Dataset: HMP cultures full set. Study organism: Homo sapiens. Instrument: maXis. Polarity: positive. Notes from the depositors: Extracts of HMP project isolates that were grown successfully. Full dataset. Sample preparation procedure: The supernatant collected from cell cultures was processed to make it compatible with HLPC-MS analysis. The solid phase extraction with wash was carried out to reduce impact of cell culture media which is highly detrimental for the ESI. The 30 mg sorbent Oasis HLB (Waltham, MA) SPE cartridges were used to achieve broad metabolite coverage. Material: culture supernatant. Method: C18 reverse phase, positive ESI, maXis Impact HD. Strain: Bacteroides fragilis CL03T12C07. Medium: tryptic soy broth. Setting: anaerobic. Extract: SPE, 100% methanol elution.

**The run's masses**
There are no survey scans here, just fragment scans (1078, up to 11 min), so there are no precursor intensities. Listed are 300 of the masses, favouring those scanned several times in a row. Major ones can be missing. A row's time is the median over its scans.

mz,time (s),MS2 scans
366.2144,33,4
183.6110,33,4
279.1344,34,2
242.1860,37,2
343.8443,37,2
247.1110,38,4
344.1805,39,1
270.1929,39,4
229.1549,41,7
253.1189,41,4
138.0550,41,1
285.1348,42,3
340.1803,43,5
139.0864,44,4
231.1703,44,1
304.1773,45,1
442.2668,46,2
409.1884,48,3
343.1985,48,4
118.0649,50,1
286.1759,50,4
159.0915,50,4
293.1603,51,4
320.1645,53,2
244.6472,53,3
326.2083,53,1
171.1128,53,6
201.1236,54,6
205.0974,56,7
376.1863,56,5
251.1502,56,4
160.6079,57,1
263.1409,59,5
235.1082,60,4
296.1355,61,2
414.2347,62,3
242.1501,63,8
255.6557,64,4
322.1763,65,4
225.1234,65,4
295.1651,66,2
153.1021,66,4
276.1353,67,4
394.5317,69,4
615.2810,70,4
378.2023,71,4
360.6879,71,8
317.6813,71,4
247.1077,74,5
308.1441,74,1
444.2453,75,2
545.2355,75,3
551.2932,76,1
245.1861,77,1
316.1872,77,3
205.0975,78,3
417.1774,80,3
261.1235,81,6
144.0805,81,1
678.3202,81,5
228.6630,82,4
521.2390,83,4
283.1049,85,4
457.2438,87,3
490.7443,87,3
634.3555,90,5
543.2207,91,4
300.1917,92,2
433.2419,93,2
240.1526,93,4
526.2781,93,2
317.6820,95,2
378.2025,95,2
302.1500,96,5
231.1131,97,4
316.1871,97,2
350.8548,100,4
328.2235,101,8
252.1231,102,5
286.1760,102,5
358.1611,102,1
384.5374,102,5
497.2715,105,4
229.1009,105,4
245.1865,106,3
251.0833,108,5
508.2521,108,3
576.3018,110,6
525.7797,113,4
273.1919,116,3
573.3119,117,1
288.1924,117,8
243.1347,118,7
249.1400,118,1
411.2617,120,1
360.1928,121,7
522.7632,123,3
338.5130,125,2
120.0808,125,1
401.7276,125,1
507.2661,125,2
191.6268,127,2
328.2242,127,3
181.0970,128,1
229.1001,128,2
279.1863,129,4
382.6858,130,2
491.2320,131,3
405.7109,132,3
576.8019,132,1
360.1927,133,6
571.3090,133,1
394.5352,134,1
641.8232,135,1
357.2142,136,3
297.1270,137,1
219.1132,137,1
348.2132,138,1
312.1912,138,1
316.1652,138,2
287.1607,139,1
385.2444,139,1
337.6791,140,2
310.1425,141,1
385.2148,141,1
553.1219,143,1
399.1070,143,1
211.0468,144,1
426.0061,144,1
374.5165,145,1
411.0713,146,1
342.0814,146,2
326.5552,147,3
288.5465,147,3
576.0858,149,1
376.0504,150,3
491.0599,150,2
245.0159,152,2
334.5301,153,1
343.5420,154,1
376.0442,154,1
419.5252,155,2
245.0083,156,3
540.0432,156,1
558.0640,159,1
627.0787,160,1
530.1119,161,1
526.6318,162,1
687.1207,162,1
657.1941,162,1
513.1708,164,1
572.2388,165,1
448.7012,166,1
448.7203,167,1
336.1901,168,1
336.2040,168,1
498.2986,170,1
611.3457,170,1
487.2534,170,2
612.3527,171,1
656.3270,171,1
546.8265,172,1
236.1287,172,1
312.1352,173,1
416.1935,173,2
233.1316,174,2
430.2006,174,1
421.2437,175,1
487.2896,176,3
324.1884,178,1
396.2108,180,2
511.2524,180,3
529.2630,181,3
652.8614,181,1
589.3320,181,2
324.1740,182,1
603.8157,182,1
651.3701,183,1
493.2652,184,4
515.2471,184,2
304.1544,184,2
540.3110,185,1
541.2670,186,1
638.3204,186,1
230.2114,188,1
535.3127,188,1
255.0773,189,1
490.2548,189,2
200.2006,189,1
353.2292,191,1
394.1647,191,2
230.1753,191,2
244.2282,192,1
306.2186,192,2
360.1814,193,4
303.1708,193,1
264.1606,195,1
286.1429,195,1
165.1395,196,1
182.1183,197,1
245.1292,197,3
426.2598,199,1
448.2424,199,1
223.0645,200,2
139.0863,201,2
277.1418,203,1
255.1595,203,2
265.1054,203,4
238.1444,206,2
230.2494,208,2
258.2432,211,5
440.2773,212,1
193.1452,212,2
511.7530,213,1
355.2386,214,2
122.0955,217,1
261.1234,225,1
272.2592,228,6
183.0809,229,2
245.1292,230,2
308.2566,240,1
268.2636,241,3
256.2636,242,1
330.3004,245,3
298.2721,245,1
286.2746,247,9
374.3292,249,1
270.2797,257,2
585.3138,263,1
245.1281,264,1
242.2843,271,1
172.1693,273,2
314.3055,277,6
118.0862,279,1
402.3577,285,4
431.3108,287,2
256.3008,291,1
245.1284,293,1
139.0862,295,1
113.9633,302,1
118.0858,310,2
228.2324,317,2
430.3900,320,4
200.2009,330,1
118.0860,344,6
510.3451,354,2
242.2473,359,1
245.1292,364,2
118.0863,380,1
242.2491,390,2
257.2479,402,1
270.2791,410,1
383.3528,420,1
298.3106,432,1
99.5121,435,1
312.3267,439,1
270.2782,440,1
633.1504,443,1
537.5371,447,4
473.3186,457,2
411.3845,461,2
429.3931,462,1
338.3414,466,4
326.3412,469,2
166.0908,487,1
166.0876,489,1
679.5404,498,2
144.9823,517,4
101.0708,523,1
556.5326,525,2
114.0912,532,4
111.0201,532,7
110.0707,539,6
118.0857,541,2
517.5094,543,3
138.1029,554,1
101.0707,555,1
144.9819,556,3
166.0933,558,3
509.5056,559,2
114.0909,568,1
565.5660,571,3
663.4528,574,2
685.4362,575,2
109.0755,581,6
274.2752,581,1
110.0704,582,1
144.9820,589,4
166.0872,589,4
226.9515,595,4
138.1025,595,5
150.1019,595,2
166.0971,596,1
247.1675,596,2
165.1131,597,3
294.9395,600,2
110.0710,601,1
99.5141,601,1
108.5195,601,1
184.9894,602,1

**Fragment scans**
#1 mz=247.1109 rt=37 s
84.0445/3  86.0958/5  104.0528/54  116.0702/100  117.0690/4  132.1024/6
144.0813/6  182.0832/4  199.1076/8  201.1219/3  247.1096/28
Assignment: Likely Methionylproline, CSCCC(N)C(=O)N1CCCC1C(=O)O or a close isomer (C10H18N2O3S, [M+H]+). Likely class: Carboxylic acids and derivatives.
Annotated peaks:
- 247.1096 precursor
- 199.1076 C9H15N2O3+ (loss of CH4S)
- 144.0813 C10H10N+
- 132.1024 C6H14NO2+ (loss of C4H5NOS)
- 117.0690 C9H9+
- 116.0702 C5H10NO2+ (loss of C5H9NOS)
- 104.0528 C4H10NS+ (loss of C6H9NO3)
- 86.0958 C5H12N+ (loss of C5H7NO3S)

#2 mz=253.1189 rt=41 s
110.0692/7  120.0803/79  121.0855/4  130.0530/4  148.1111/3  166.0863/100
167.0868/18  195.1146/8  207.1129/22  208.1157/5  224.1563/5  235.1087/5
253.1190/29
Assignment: C12H16N2O4, [M+H]+: Ser-phe or an isomer (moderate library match). NC(CO)C(=O)NC(Cc1ccccc1)C(=O)O.
Annotated peaks:
- 253.1190 precursor
- 235.1087 C12H15N2O3+ (loss of H2O)
- 207.1129 C11H15N2O2+ (loss of CH2O2)
- 166.0863 C9H12NO2+ (loss of C3H5NO2)
- 120.0803 C8H10N+ (loss of C4H7NO4)

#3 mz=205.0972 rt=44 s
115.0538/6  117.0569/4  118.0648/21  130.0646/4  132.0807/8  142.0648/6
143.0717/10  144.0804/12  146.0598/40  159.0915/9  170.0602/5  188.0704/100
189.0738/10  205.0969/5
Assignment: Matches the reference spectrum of Tryptophan. Formula C11H12N2O2, ion [M+H]+, structure NC(Cc1c[nH]c2ccccc12)C(=O)O. The spectrum does not separate it from O=C(O)CNCc1c[nH]c2ccccc12.
Annotated peaks:
- 205.0969 precursor
- 188.0704 C11H10NO2+ (loss of NH3)
- 170.0602 C11H8NO+ (loss of H2O + NH3)
- 159.0915 C10H11N2+ (loss of CH2O2)
- 146.0598 C9H8NO+ (loss of C2H5NO)
- 144.0804 C10H10N+ (loss of CH3NO2)
- 142.0648 C10H8N+ (loss of CH5NO2)
- 132.0807 C9H10N+ (loss of C2H3NO2)
- 130.0646 C9H8N+ (loss of C2H5NO2)
- 118.0648 C8H8N+ (loss of C3H5NO2)
- 115.0538 C9H7+ (loss of C2H6N2O2)

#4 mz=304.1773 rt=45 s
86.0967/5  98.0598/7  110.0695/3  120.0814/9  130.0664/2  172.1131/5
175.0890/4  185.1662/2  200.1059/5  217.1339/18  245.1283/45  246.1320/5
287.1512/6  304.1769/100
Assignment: Likely N=C(N)NCCCC1NC(=O)C(Cc2ccccc2)NC1=O or a close isomer (C15H21N5O2, [M+H]+).
Annotated peaks:
- 304.1769 precursor
- 287.1512 C15H19N4O2+ (loss of NH3)
- 245.1283 C14H17N2O2+ (loss of CH5N3)
- 217.1339 C13H17N2O+ (loss of C2H5N3O)
- 200.1059 C13H14NO+ (loss of C2H8N4O)
- 172.1131 C12H14N+ (loss of C3H8N4O2)
- 120.0814 C8H10N+ (loss of C7H12N4O2)
- 98.0598 C5H8NO+
- 86.0967 C5H12N+

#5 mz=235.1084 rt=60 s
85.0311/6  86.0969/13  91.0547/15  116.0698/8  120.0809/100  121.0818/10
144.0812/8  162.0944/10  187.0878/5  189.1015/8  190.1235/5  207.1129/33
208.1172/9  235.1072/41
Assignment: Likely CYCLO(-PHE-SER), O=C1NC(Cc2ccccc2)C(=O)NC1CO or a close isomer (C12H14N2O3, [M+H]+).
Annotated peaks:
- 235.1072 precursor
- 207.1129 C11H15N2O2+ (loss of CO)
- 189.1015 C11H13N2O+ (loss of CH2O2)
- 187.0878 C11H11N2O+ (loss of CH4O2)
- 144.0812 C10H10N+ (loss of C2H5NO3)
- 120.0809 C8H10N+ (loss of C4H5NO3)
- 116.0698 C5H10NO2+ (loss of C7H5NO)
- 91.0547 C7H7+ (loss of C5H8N2O3)

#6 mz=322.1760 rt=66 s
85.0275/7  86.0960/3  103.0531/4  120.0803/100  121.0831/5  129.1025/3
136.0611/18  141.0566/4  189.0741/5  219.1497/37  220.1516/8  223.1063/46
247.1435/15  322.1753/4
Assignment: Likely Val-Phe-Gly, CC(C)C(N)C(=O)NC(Cc1ccccc1)C(=O)NCC(=O)O or a close isomer (C16H23N3O4, [M+H]+). Likely class: Polypeptides.
Annotated peaks:
- 322.1753 precursor
- 247.1435 C14H19N2O2+ (loss of C2H5NO2)
- 223.1063 C11H15N2O3+ (loss of C5H9NO)
- 219.1497 C13H19N2O+ (loss of C3H5NO3)
- 136.0611 C4H10NO4+ (loss of C12H14N2)
- 120.0803 C8H10N+
- 103.0531 C8H7+
- 85.0275 C4H5O2+

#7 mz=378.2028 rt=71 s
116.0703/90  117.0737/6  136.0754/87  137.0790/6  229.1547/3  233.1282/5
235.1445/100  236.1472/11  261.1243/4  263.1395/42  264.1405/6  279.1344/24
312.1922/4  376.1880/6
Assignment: Likely Tyr-Val-Pro, CC(C)C(NC(=O)C(N)Cc1ccc(O)cc1)C(=O)N1CCCC1C(=O)O or a close isomer (C19H27N3O5, [M+H]+). Likely class: Carboxylic acids and derivatives.
Annotated peaks:
- 312.1922 C15H26N3O4+ (loss of C4H2O)
- 279.1344 C14H19N2O4+ (loss of C5H9NO)
- 263.1395 C14H19N2O3+ (loss of C5H9NO2)
- 261.1243 C14H17N2O3+ (loss of C5H11NO2)
- 235.1445 C13H19N2O2+ (loss of C6H9NO3)
- 233.1282 C13H17N2O2+ (loss of C6H11NO3)
- 136.0754 C8H10NO+
- 116.0703 C5H10NO2+

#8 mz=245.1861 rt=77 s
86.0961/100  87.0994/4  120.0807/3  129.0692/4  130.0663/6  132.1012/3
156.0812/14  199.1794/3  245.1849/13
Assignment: Likely Leucylleucine, CC(C)CC(N)C(=O)NC(CC(C)C)C(=O)O or a close isomer (C12H24N2O3, [M+H]+).
Annotated peaks:
- 245.1849 precursor
- 129.0692 C10H9+
- 86.0961 C5H12N+ (loss of C7H13NO3)

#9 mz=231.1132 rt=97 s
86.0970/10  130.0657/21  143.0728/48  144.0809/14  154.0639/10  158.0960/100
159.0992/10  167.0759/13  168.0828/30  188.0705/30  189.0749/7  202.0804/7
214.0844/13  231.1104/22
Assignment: Tentative: Tetrahydroharman-3-carboxylic acid (C13H14N2O2, [M+H]+), c1ccc2[nH]c3c(c2c1)CC(C(=O)O)NC3C, or a close isomer.
Annotated peaks:
- 231.1104 precursor
- 214.0844 C13H12NO2+ (loss of NH3)
- 188.0705 C11H10NO2+ (loss of C2H5N)
- 158.0960 C11H12N+ (loss of C2H3NO2)
- 154.0639 C11H8N+ (loss of C2H7NO2)
- 144.0809 C10H10N+ (loss of C3H5NO2)
- 143.0728 C10H9N+•
- 130.0657 C9H8N+ (loss of C4H7NO2)

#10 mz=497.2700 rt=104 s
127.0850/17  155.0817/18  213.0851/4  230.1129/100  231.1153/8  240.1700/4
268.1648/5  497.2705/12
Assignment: [M+H]+ of C22H36N6O7; a weak lead is CCC(C)C(NC(=O)C1CCCN1C(=O)CN)C(=O)N1CCCC1C(=O)NC(CC(N)=O)C(=O)O or something close to it. Likely class: Polypeptides.
Annotated peaks:
- 497.2705 precursor
- 268.1648 C13H22N3O3+
- 240.1700 C12H22N3O2+
- 230.1129 C9H16N3O4+
- 155.0817 C7H11N2O2+

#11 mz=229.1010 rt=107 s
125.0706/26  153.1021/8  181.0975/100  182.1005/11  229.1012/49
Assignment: [M+H]+ of C10H16N2O2S; a weak lead is cyclo(methionylpropyl), CSCCC1NC(=O)C2CCCN2C1=O or something close to it.
Annotated peaks:
- 229.1012 precursor
- 181.0975 C9H13N2O2+ (loss of CH4S)
- 153.1021 C8H13N2O+ (loss of C2H4OS)
- 125.0706 C6H9N2O+ (loss of C4H8OS)

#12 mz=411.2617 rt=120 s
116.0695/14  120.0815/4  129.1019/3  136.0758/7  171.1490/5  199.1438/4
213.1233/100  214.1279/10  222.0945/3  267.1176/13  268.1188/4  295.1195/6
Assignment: Likely CC(C)C(N)C(=O)NC(C(=O)N1CCCC1C(=O)N1CCCC1C(=O)O)C(C)C or a close isomer (C20H34N4O5, [M+H]+).
Annotated peaks:
- 213.1233 C10H17N2O3+ (loss of C10H18N2O2)
- 199.1438 C10H19N2O2+
- 171.1490 C9H19N2O+
- 136.0758 C8H10NO+
- 120.0815 C8H10N+
- 116.0695 C5H10NO2+

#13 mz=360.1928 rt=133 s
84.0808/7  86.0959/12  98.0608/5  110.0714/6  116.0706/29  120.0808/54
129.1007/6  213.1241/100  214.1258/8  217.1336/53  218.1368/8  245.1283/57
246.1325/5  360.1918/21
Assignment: Likely Phe-Pro-Pro, NC(Cc1ccccc1)C(=O)N1CCCC1C(=O)N1CCCC1C(=O)O or a close isomer (C19H25N3O4, [M+H]+).
Annotated peaks:
- 360.1918 precursor
- 245.1283 C14H17N2O2+ (loss of C5H9NO2)
- 217.1336 C13H17N2O+ (loss of C6H9NO3)
- 213.1241 C10H17N2O3+ (loss of C9H9NO)
- 120.0808 C8H10N+
- 116.0706 C5H10NO2+
- 110.0714 C5H8N3+
- 98.0608 C5H8NO+
- 86.0959 C5H12N+
- 84.0808 C5H10N+

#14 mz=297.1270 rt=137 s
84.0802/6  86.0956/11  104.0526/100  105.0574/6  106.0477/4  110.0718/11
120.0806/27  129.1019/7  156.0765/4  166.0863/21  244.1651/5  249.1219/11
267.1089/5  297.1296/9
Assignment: [M+H]+ of C14H20N2O3S; a weak lead is H-Met-Phe-OH, CSCCC(N)C(=O)NC(Cc1ccccc1)C(=O)O or something close to it.
Annotated peaks:
- 297.1296 precursor
- 249.1219 C13H17N2O3+ (loss of CH4S)
- 166.0863 C9H12NO2+ (loss of C5H9NOS)
- 129.1019 C6H13N2O+ (loss of C8H8O2S)
- 120.0806 C8H10N+ (loss of C6H11NO3S)
- 104.0526 C4H10NS+ (loss of C10H11NO3)
- 86.0956 C5H12N+
- 84.0802 C5H10N+

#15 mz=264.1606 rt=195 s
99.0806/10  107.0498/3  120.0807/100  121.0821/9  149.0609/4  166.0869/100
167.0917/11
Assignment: Neutral formula C15H21NO3 ([M+H]+); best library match Phe-C6:0, SMILES CCCCCC(=O)NC(Cc1ccccc1)C(=O)O.
Annotated peaks:
- 166.0869 C9H12NO2+ (loss of C6H10O)
- 120.0807 C8H10N+ phenylalanine immonium
- 99.0806 C6H11O+ (loss of C9H11NO2)

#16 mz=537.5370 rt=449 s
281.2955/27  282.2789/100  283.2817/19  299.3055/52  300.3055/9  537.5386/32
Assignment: [M+H]+ of C34H68N2O2; a weak lead is N-[2-(hexadecanoylamino)ethyl]hexadecanamide, CCCCCCCCCCCCCCCC(=O)NCCNC(=O)CCCCCCCCCCCCCCC or something close to it.
Annotated peaks:
- 537.5386 precursor
- 299.3055 C18H39N2O+
- 282.2789 C18H36NO+
- 281.2955 C18H37N2+

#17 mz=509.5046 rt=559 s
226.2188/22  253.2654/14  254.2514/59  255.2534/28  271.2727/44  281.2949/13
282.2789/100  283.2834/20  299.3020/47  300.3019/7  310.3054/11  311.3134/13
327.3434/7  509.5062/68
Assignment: Likely N-[2-(tetradecanoylamino)ethyl]hexadecanamide, CCCCCCCCCCCCCCCC(=O)NCCNC(=O)CCCCCCCCCCCCC or a close isomer (C32H64N2O2, [M+H]+). A better scan would help confirm this.
Annotated peaks:
- 509.5062 precursor
- 282.2789 C18H36NO+
- 281.2949 C18H37N2+
- 271.2727 C16H35N2O+
- 253.2654 C16H33N2+

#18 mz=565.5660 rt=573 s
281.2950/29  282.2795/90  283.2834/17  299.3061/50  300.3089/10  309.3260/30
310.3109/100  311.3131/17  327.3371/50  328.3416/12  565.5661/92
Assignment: Likely N-[2-(hexadecanoylamino)ethyl]octadecanamide, CCCCCCCCCCCCCCCCCC(=O)NCCNC(=O)CCCCCCCCCCCCCCC or a close isomer (C36H72N2O2, [M+H]+).
Annotated peaks:
- 565.5661 precursor
- 327.3371 C20H43N2O+
- 310.3109 C20H40NO+
- 309.3260 C20H41N2+
- 299.3061 C18H39N2O+
- 282.2795 C18H36NO+
- 281.2950 C18H37N2+

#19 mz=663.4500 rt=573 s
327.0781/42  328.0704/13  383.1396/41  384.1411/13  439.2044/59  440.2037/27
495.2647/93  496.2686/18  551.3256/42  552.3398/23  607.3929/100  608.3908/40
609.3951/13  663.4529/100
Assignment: Neutral formula C42H63O4P ([M+H]+); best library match Tris(2,4-di-tert-butylphenyl)phosphate, SMILES O(c1ccc(C(C)(C)C)cc1C(C)(C)C)P(=O)(Oc1ccc(C(C)(C)C)cc1C(C)(C)C)Oc1ccc(C(C)(C)C)cc1C(C)(C)C.
Annotated peaks:
- 607.3929 C38H56O4P+ (loss of C4H8)
- 551.3256 C34H48O4P+ (loss of C8H16)
- 495.2647 C30H40O4P+ (loss of C12H24)
- 439.2044 C26H32O4P+
- 383.1396 C22H24O4P+

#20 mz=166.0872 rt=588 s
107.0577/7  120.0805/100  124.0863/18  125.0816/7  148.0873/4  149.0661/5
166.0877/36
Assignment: [M+H]+ of C9H11NO2, probably Phenylalanine, NC(Cc1ccccc1)C(=O)O. Likely class: Carboxylic acids and derivatives.
Annotated peaks:
- 166.0877 precursor
- 120.0805 C8H10N+ phenylalanine immonium
Chance of each structure for C9H11NO2 [M+H]+:
- Phenylalanine, NC(Cc1ccccc1)C(=O)O (0.89)
- not listed (0.11)

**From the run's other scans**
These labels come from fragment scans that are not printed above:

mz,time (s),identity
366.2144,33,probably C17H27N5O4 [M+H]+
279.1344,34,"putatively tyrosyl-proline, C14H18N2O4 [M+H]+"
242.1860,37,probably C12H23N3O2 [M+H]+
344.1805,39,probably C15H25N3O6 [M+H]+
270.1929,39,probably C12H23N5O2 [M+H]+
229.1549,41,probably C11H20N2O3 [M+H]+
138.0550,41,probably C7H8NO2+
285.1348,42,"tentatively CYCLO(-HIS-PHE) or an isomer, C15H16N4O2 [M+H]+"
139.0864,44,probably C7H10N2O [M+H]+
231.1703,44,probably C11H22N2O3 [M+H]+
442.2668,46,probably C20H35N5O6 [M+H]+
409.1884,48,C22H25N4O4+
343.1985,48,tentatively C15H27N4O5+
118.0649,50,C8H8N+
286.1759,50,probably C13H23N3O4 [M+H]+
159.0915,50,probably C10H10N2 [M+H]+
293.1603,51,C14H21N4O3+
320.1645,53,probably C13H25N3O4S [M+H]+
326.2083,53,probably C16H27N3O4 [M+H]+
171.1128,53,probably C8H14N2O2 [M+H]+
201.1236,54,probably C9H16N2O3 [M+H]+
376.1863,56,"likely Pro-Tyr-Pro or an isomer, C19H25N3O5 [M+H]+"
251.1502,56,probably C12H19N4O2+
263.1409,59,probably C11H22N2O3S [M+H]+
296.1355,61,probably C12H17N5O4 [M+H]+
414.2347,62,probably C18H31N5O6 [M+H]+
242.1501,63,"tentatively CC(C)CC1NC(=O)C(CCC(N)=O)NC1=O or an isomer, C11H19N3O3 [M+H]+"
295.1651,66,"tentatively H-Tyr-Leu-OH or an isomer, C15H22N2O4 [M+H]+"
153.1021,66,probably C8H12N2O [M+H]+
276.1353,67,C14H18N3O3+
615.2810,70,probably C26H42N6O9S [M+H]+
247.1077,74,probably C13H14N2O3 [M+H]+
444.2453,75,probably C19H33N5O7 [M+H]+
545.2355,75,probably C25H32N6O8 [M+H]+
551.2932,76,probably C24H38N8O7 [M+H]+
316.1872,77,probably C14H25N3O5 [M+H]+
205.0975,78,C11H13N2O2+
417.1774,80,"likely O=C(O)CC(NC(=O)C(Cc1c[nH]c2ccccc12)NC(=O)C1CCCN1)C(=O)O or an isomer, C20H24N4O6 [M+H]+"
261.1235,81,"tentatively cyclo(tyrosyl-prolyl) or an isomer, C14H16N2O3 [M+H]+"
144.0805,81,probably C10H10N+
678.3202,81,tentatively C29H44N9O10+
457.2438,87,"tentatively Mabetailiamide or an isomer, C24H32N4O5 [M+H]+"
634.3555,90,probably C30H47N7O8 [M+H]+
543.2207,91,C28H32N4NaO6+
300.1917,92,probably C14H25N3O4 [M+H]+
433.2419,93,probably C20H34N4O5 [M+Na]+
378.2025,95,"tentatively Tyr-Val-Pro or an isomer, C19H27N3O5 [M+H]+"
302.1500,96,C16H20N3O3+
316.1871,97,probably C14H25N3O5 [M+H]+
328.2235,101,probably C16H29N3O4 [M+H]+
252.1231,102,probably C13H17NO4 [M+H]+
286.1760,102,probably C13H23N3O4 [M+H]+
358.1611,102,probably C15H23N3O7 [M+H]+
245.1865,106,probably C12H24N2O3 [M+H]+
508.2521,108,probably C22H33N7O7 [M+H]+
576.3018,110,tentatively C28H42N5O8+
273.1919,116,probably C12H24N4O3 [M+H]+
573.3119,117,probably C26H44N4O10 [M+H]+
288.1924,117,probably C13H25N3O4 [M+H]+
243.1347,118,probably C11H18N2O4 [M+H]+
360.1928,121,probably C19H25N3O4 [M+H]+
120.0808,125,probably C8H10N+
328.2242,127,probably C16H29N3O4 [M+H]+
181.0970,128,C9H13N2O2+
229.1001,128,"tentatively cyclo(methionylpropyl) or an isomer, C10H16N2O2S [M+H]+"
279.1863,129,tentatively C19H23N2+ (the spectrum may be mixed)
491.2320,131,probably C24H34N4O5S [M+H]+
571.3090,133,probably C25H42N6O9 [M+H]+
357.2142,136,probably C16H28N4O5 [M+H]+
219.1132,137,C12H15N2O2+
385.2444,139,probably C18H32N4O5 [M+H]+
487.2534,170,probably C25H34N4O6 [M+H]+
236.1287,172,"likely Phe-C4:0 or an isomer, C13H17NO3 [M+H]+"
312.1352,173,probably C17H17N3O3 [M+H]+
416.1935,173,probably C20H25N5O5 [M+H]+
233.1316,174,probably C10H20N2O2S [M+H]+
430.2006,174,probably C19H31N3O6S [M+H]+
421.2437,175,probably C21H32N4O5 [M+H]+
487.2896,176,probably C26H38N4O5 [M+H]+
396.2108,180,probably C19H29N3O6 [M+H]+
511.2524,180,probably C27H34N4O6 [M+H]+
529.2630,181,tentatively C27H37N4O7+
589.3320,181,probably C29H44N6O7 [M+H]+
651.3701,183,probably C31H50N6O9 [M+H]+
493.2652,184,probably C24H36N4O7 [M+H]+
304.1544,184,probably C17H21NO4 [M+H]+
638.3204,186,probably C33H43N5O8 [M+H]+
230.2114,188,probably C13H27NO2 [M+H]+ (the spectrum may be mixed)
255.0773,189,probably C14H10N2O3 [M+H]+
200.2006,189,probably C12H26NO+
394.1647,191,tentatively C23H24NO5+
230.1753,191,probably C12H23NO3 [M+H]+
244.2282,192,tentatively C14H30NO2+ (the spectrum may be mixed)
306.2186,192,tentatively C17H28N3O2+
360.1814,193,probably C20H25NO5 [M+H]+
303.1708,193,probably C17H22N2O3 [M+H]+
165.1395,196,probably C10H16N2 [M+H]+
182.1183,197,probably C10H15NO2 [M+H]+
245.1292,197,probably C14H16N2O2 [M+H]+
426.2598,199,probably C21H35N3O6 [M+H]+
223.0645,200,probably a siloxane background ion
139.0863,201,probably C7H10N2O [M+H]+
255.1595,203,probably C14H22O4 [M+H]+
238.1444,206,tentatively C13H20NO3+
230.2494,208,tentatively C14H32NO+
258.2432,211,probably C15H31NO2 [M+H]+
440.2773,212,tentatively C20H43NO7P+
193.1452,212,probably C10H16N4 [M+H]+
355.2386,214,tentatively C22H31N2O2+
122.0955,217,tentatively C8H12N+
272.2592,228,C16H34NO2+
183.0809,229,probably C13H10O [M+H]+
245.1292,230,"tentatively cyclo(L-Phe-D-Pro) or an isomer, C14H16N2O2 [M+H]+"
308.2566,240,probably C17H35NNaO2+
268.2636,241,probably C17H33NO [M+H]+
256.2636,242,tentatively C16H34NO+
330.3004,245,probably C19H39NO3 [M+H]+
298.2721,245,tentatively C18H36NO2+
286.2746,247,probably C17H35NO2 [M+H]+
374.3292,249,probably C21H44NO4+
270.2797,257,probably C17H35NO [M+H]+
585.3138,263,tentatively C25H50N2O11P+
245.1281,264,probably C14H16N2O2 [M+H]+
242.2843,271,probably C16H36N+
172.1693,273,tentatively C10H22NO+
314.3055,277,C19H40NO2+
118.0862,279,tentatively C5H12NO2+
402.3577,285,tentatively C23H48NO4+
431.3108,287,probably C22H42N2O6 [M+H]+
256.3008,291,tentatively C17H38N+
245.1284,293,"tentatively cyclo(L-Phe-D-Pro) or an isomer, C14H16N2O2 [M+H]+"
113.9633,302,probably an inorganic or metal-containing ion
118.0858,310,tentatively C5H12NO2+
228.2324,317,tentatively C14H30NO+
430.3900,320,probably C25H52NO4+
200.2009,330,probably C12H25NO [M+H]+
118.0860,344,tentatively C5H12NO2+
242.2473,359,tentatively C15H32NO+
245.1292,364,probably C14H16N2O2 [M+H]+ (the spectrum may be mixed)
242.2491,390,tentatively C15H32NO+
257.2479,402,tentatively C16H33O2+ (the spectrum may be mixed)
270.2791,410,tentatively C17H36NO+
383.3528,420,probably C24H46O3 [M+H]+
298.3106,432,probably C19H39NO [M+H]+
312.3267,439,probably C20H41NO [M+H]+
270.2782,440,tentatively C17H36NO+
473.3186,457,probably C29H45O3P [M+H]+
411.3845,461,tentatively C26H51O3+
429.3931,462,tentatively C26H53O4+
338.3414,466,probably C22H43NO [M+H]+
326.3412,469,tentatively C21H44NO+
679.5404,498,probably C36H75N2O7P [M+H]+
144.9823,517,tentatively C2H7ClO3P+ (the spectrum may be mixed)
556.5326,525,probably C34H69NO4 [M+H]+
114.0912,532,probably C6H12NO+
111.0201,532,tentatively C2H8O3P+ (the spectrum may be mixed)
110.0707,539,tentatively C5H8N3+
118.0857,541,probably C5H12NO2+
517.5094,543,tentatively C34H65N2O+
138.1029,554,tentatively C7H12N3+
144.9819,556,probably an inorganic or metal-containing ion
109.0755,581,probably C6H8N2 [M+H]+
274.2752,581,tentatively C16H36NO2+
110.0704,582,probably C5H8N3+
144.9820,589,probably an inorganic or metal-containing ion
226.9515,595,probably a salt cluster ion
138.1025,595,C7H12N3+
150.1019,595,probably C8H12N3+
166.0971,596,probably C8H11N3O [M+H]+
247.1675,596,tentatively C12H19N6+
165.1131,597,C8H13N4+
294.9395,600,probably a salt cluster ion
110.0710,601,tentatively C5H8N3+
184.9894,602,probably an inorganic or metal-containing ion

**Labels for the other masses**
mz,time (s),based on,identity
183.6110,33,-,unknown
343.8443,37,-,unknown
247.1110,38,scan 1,"likely Methionylproline or an isomer, C10H18N2O3S [M+H]+"
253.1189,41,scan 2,"tentatively Ser-phe or an isomer, C12H16N2O4 [M+H]+"
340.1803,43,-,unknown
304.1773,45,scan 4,"likely N=C(N)NCCCC1NC(=O)C(Cc2ccccc2)NC1=O or an isomer, C15H21N5O2 [M+H]+"
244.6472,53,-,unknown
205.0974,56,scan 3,"putatively Tryptophan or an isomer, C11H12N2O2 [M+H]+"
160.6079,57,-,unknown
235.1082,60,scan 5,"likely CYCLO(-PHE-SER) or an isomer, C12H14N2O3 [M+H]+"
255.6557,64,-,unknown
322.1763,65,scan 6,"likely Val-Phe-Gly or an isomer, C16H23N3O4 [M+H]+"
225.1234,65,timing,probably [M+H-NH3]+ of the molecule that gives 242.1501 (tentatively CC(C)CC1NC(=O)C(CCC(N)=O)NC1=O or an isomer)
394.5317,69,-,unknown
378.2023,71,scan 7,"likely Tyr-Val-Pro or an isomer, C19H27N3O5 [M+H]+"
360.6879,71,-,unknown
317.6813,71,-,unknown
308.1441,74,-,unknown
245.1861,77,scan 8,"likely Leucylleucine or an isomer, C12H24N2O3 [M+H]+"
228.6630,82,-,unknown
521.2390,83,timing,probably [2M+H]+ of the molecule that gives 261.1235 (tentatively cyclo(tyrosyl-prolyl) or an isomer)
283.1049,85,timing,probably [M+Na]+ of the molecule that gives 261.1235 (tentatively cyclo(tyrosyl-prolyl) or an isomer)
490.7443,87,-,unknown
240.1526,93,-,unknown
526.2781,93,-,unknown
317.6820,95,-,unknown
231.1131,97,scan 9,"tentatively Tetrahydroharman-3-carboxylic acid or an isomer, C13H14N2O2 [M+H]+"
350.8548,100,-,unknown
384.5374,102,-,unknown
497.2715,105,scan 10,"tentatively CCC(C)C(NC(=O)C1CCCN1C(=O)CN)C(=O)N1CCCC1C(=O)NC(CC(N)=O)C(=O)O or an isomer, C22H36N6O7 [M+H]+"
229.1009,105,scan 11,"tentatively cyclo(methionylpropyl) or an isomer, C10H16N2O2S [M+H]+"
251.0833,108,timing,probably [M+Na]+ of the molecule that gives 229.1009 (tentatively cyclo(methionylpropyl) or an isomer)
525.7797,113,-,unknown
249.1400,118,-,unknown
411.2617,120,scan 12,"likely CC(C)C(N)C(=O)NC(C(=O)N1CCCC1C(=O)N1CCCC1C(=O)O)C(C)C or an isomer, C20H34N4O5 [M+H]+"
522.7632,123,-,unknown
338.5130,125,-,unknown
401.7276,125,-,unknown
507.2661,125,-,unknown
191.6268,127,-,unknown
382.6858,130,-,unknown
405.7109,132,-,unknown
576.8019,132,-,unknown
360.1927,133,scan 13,"likely Phe-Pro-Pro or an isomer, C19H25N3O4 [M+H]+"
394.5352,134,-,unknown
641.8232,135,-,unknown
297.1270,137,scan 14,"tentatively H-Met-Phe-OH or an isomer, C14H20N2O3S [M+H]+"
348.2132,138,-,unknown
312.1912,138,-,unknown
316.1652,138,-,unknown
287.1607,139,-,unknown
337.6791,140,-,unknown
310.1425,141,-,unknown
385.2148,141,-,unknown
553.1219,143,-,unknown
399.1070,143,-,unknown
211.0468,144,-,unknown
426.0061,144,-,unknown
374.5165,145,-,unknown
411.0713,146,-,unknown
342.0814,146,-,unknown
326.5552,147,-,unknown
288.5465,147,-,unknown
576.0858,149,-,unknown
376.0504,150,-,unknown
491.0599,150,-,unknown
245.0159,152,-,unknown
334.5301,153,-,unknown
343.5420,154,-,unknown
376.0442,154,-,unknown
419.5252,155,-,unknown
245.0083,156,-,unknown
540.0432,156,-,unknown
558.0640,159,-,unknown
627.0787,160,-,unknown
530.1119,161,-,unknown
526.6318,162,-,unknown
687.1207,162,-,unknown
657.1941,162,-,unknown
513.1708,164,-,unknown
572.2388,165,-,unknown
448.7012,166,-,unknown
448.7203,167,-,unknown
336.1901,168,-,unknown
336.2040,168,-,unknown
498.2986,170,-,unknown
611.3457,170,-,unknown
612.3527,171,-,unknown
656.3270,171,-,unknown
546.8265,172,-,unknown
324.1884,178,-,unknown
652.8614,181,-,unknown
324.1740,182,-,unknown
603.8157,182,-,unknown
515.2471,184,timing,probably [M+Na]+ of the molecule that gives 493.2652 (C24H36N4O7)
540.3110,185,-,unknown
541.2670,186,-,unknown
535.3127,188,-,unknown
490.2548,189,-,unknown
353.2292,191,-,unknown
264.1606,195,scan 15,"putatively Phe-C6:0, C15H21NO3 [M+H]+"
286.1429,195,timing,probably [M+Na]+ of the molecule that gives 264.1606 (putatively Phe-C6:0)
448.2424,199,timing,probably [M+Na]+ of the molecule that gives 426.2598 (C21H35N3O6)
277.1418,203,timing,probably [M+Na]+ of the molecule that gives 255.1595 (C14H22O4)
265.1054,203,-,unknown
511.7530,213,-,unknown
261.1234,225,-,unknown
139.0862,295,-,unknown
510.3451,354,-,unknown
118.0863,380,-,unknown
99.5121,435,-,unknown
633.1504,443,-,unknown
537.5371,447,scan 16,"tentatively N-[2-(hexadecanoylamino)ethyl]hexadecanamide or an isomer, C34H68N2O2 [M+H]+, usually a lab contaminant"
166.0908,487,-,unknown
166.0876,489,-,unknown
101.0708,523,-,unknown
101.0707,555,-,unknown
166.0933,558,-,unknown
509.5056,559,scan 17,"likely N-[2-(tetradecanoylamino)ethyl]hexadecanamide or an isomer, C32H64N2O2 [M+H]+, usually a lab contaminant"
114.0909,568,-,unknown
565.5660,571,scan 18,"likely N-[2-(hexadecanoylamino)ethyl]octadecanamide or an isomer, C36H72N2O2 [M+H]+, usually a lab contaminant"
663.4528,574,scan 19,"putatively Tris(2,4-di-tert-butylphenyl)phosphate, C42H63O4P [M+H]+, usually a lab contaminant"
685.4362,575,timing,"probably [M+Na]+ of the molecule that gives 663.4528 (putatively Tris(2,4-di-tert-butylphenyl)phosphate), usually a lab contaminant"
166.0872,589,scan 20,"likely Phenylalanine, C9H11NO2 [M+H]+"
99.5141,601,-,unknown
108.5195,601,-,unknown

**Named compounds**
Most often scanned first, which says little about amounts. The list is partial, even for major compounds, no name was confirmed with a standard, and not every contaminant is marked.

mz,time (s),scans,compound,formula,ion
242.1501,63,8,tentatively CC(C)CC1NC(=O)C(CCC(N)=O)NC1=O or an isomer,C11H19N3O3,[M+H]+
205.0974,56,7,putatively Tryptophan or an isomer,C11H12N2O2,[M+H]+
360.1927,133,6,likely Phe-Pro-Pro or an isomer,C19H25N3O4,[M+H]+
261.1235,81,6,tentatively cyclo(tyrosyl-prolyl) or an isomer,C14H16N2O3,[M+H]+
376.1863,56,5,likely Pro-Tyr-Pro or an isomer,C19H25N3O5,[M+H]+
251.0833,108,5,tentatively cyclo(methionylpropyl) or an isomer,C10H16N2O2S,probably [M+Na]+
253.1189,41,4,tentatively Ser-phe or an isomer,C12H16N2O4,[M+H]+
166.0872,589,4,likely Phenylalanine,C9H11NO2,[M+H]+
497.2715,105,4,tentatively CCC(C)C(NC(=O)C1CCCN1C(=O)CN)C(=O)N1CCCC1C(=O)NC(CC(N)=O)C(=O)O or an isomer,C22H36N6O7,[M+H]+
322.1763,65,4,likely Val-Phe-Gly or an isomer,C16H23N3O4,[M+H]+
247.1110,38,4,likely Methionylproline or an isomer,C10H18N2O3S,[M+H]+
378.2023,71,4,likely Tyr-Val-Pro or an isomer,C19H27N3O5,[M+H]+
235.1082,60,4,likely CYCLO(-PHE-SER) or an isomer,C12H14N2O3,[M+H]+
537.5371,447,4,"tentatively N-[2-(hexadecanoylamino)ethyl]hexadecanamide or an isomer, usually a lab contaminant",C34H68N2O2,[M+H]+
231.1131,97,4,tentatively Tetrahydroharman-3-carboxylic acid or an isomer,C13H14N2O2,[M+H]+
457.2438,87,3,tentatively Mabetailiamide or an isomer,C24H32N4O5,[M+H]+
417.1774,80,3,likely O=C(O)CC(NC(=O)C(Cc1c[nH]c2ccccc12)NC(=O)C1CCCN1)C(=O)O or an isomer,C20H24N4O6,[M+H]+
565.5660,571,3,"likely N-[2-(hexadecanoylamino)ethyl]octadecanamide or an isomer, usually a lab contaminant",C36H72N2O2,[M+H]+
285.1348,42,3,tentatively CYCLO(-HIS-PHE) or an isomer,C15H16N4O2,[M+H]+
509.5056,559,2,"likely N-[2-(tetradecanoylamino)ethyl]hexadecanamide or an isomer, usually a lab contaminant",C32H64N2O2,[M+H]+
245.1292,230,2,tentatively cyclo(L-Phe-D-Pro) or an isomer,C14H16N2O2,[M+H]+
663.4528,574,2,"putatively Tris(2,4-di-tert-butylphenyl)phosphate, usually a lab contaminant",C42H63O4P,[M+H]+
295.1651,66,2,tentatively H-Tyr-Leu-OH or an isomer,C15H22N2O4,[M+H]+
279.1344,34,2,putatively tyrosyl-proline,C14H18N2O4,[M+H]+
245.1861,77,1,likely Leucylleucine or an isomer,C12H24N2O3,[M+H]+
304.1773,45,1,likely N=C(N)NCCCC1NC(=O)C(Cc2ccccc2)NC1=O or an isomer,C15H21N5O2,[M+H]+
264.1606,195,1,putatively Phe-C6:0,C15H21NO3,[M+H]+
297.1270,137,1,tentatively H-Met-Phe-OH or an isomer,C14H20N2O3S,[M+H]+
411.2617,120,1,likely CC(C)C(N)C(=O)NC(C(=O)N1CCCC1C(=O)N1CCCC1C(=O)O)C(C)C or an isomer,C20H34N4O5,[M+H]+
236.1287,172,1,likely Phe-C4:0 or an isomer,C13H17NO3,[M+H]+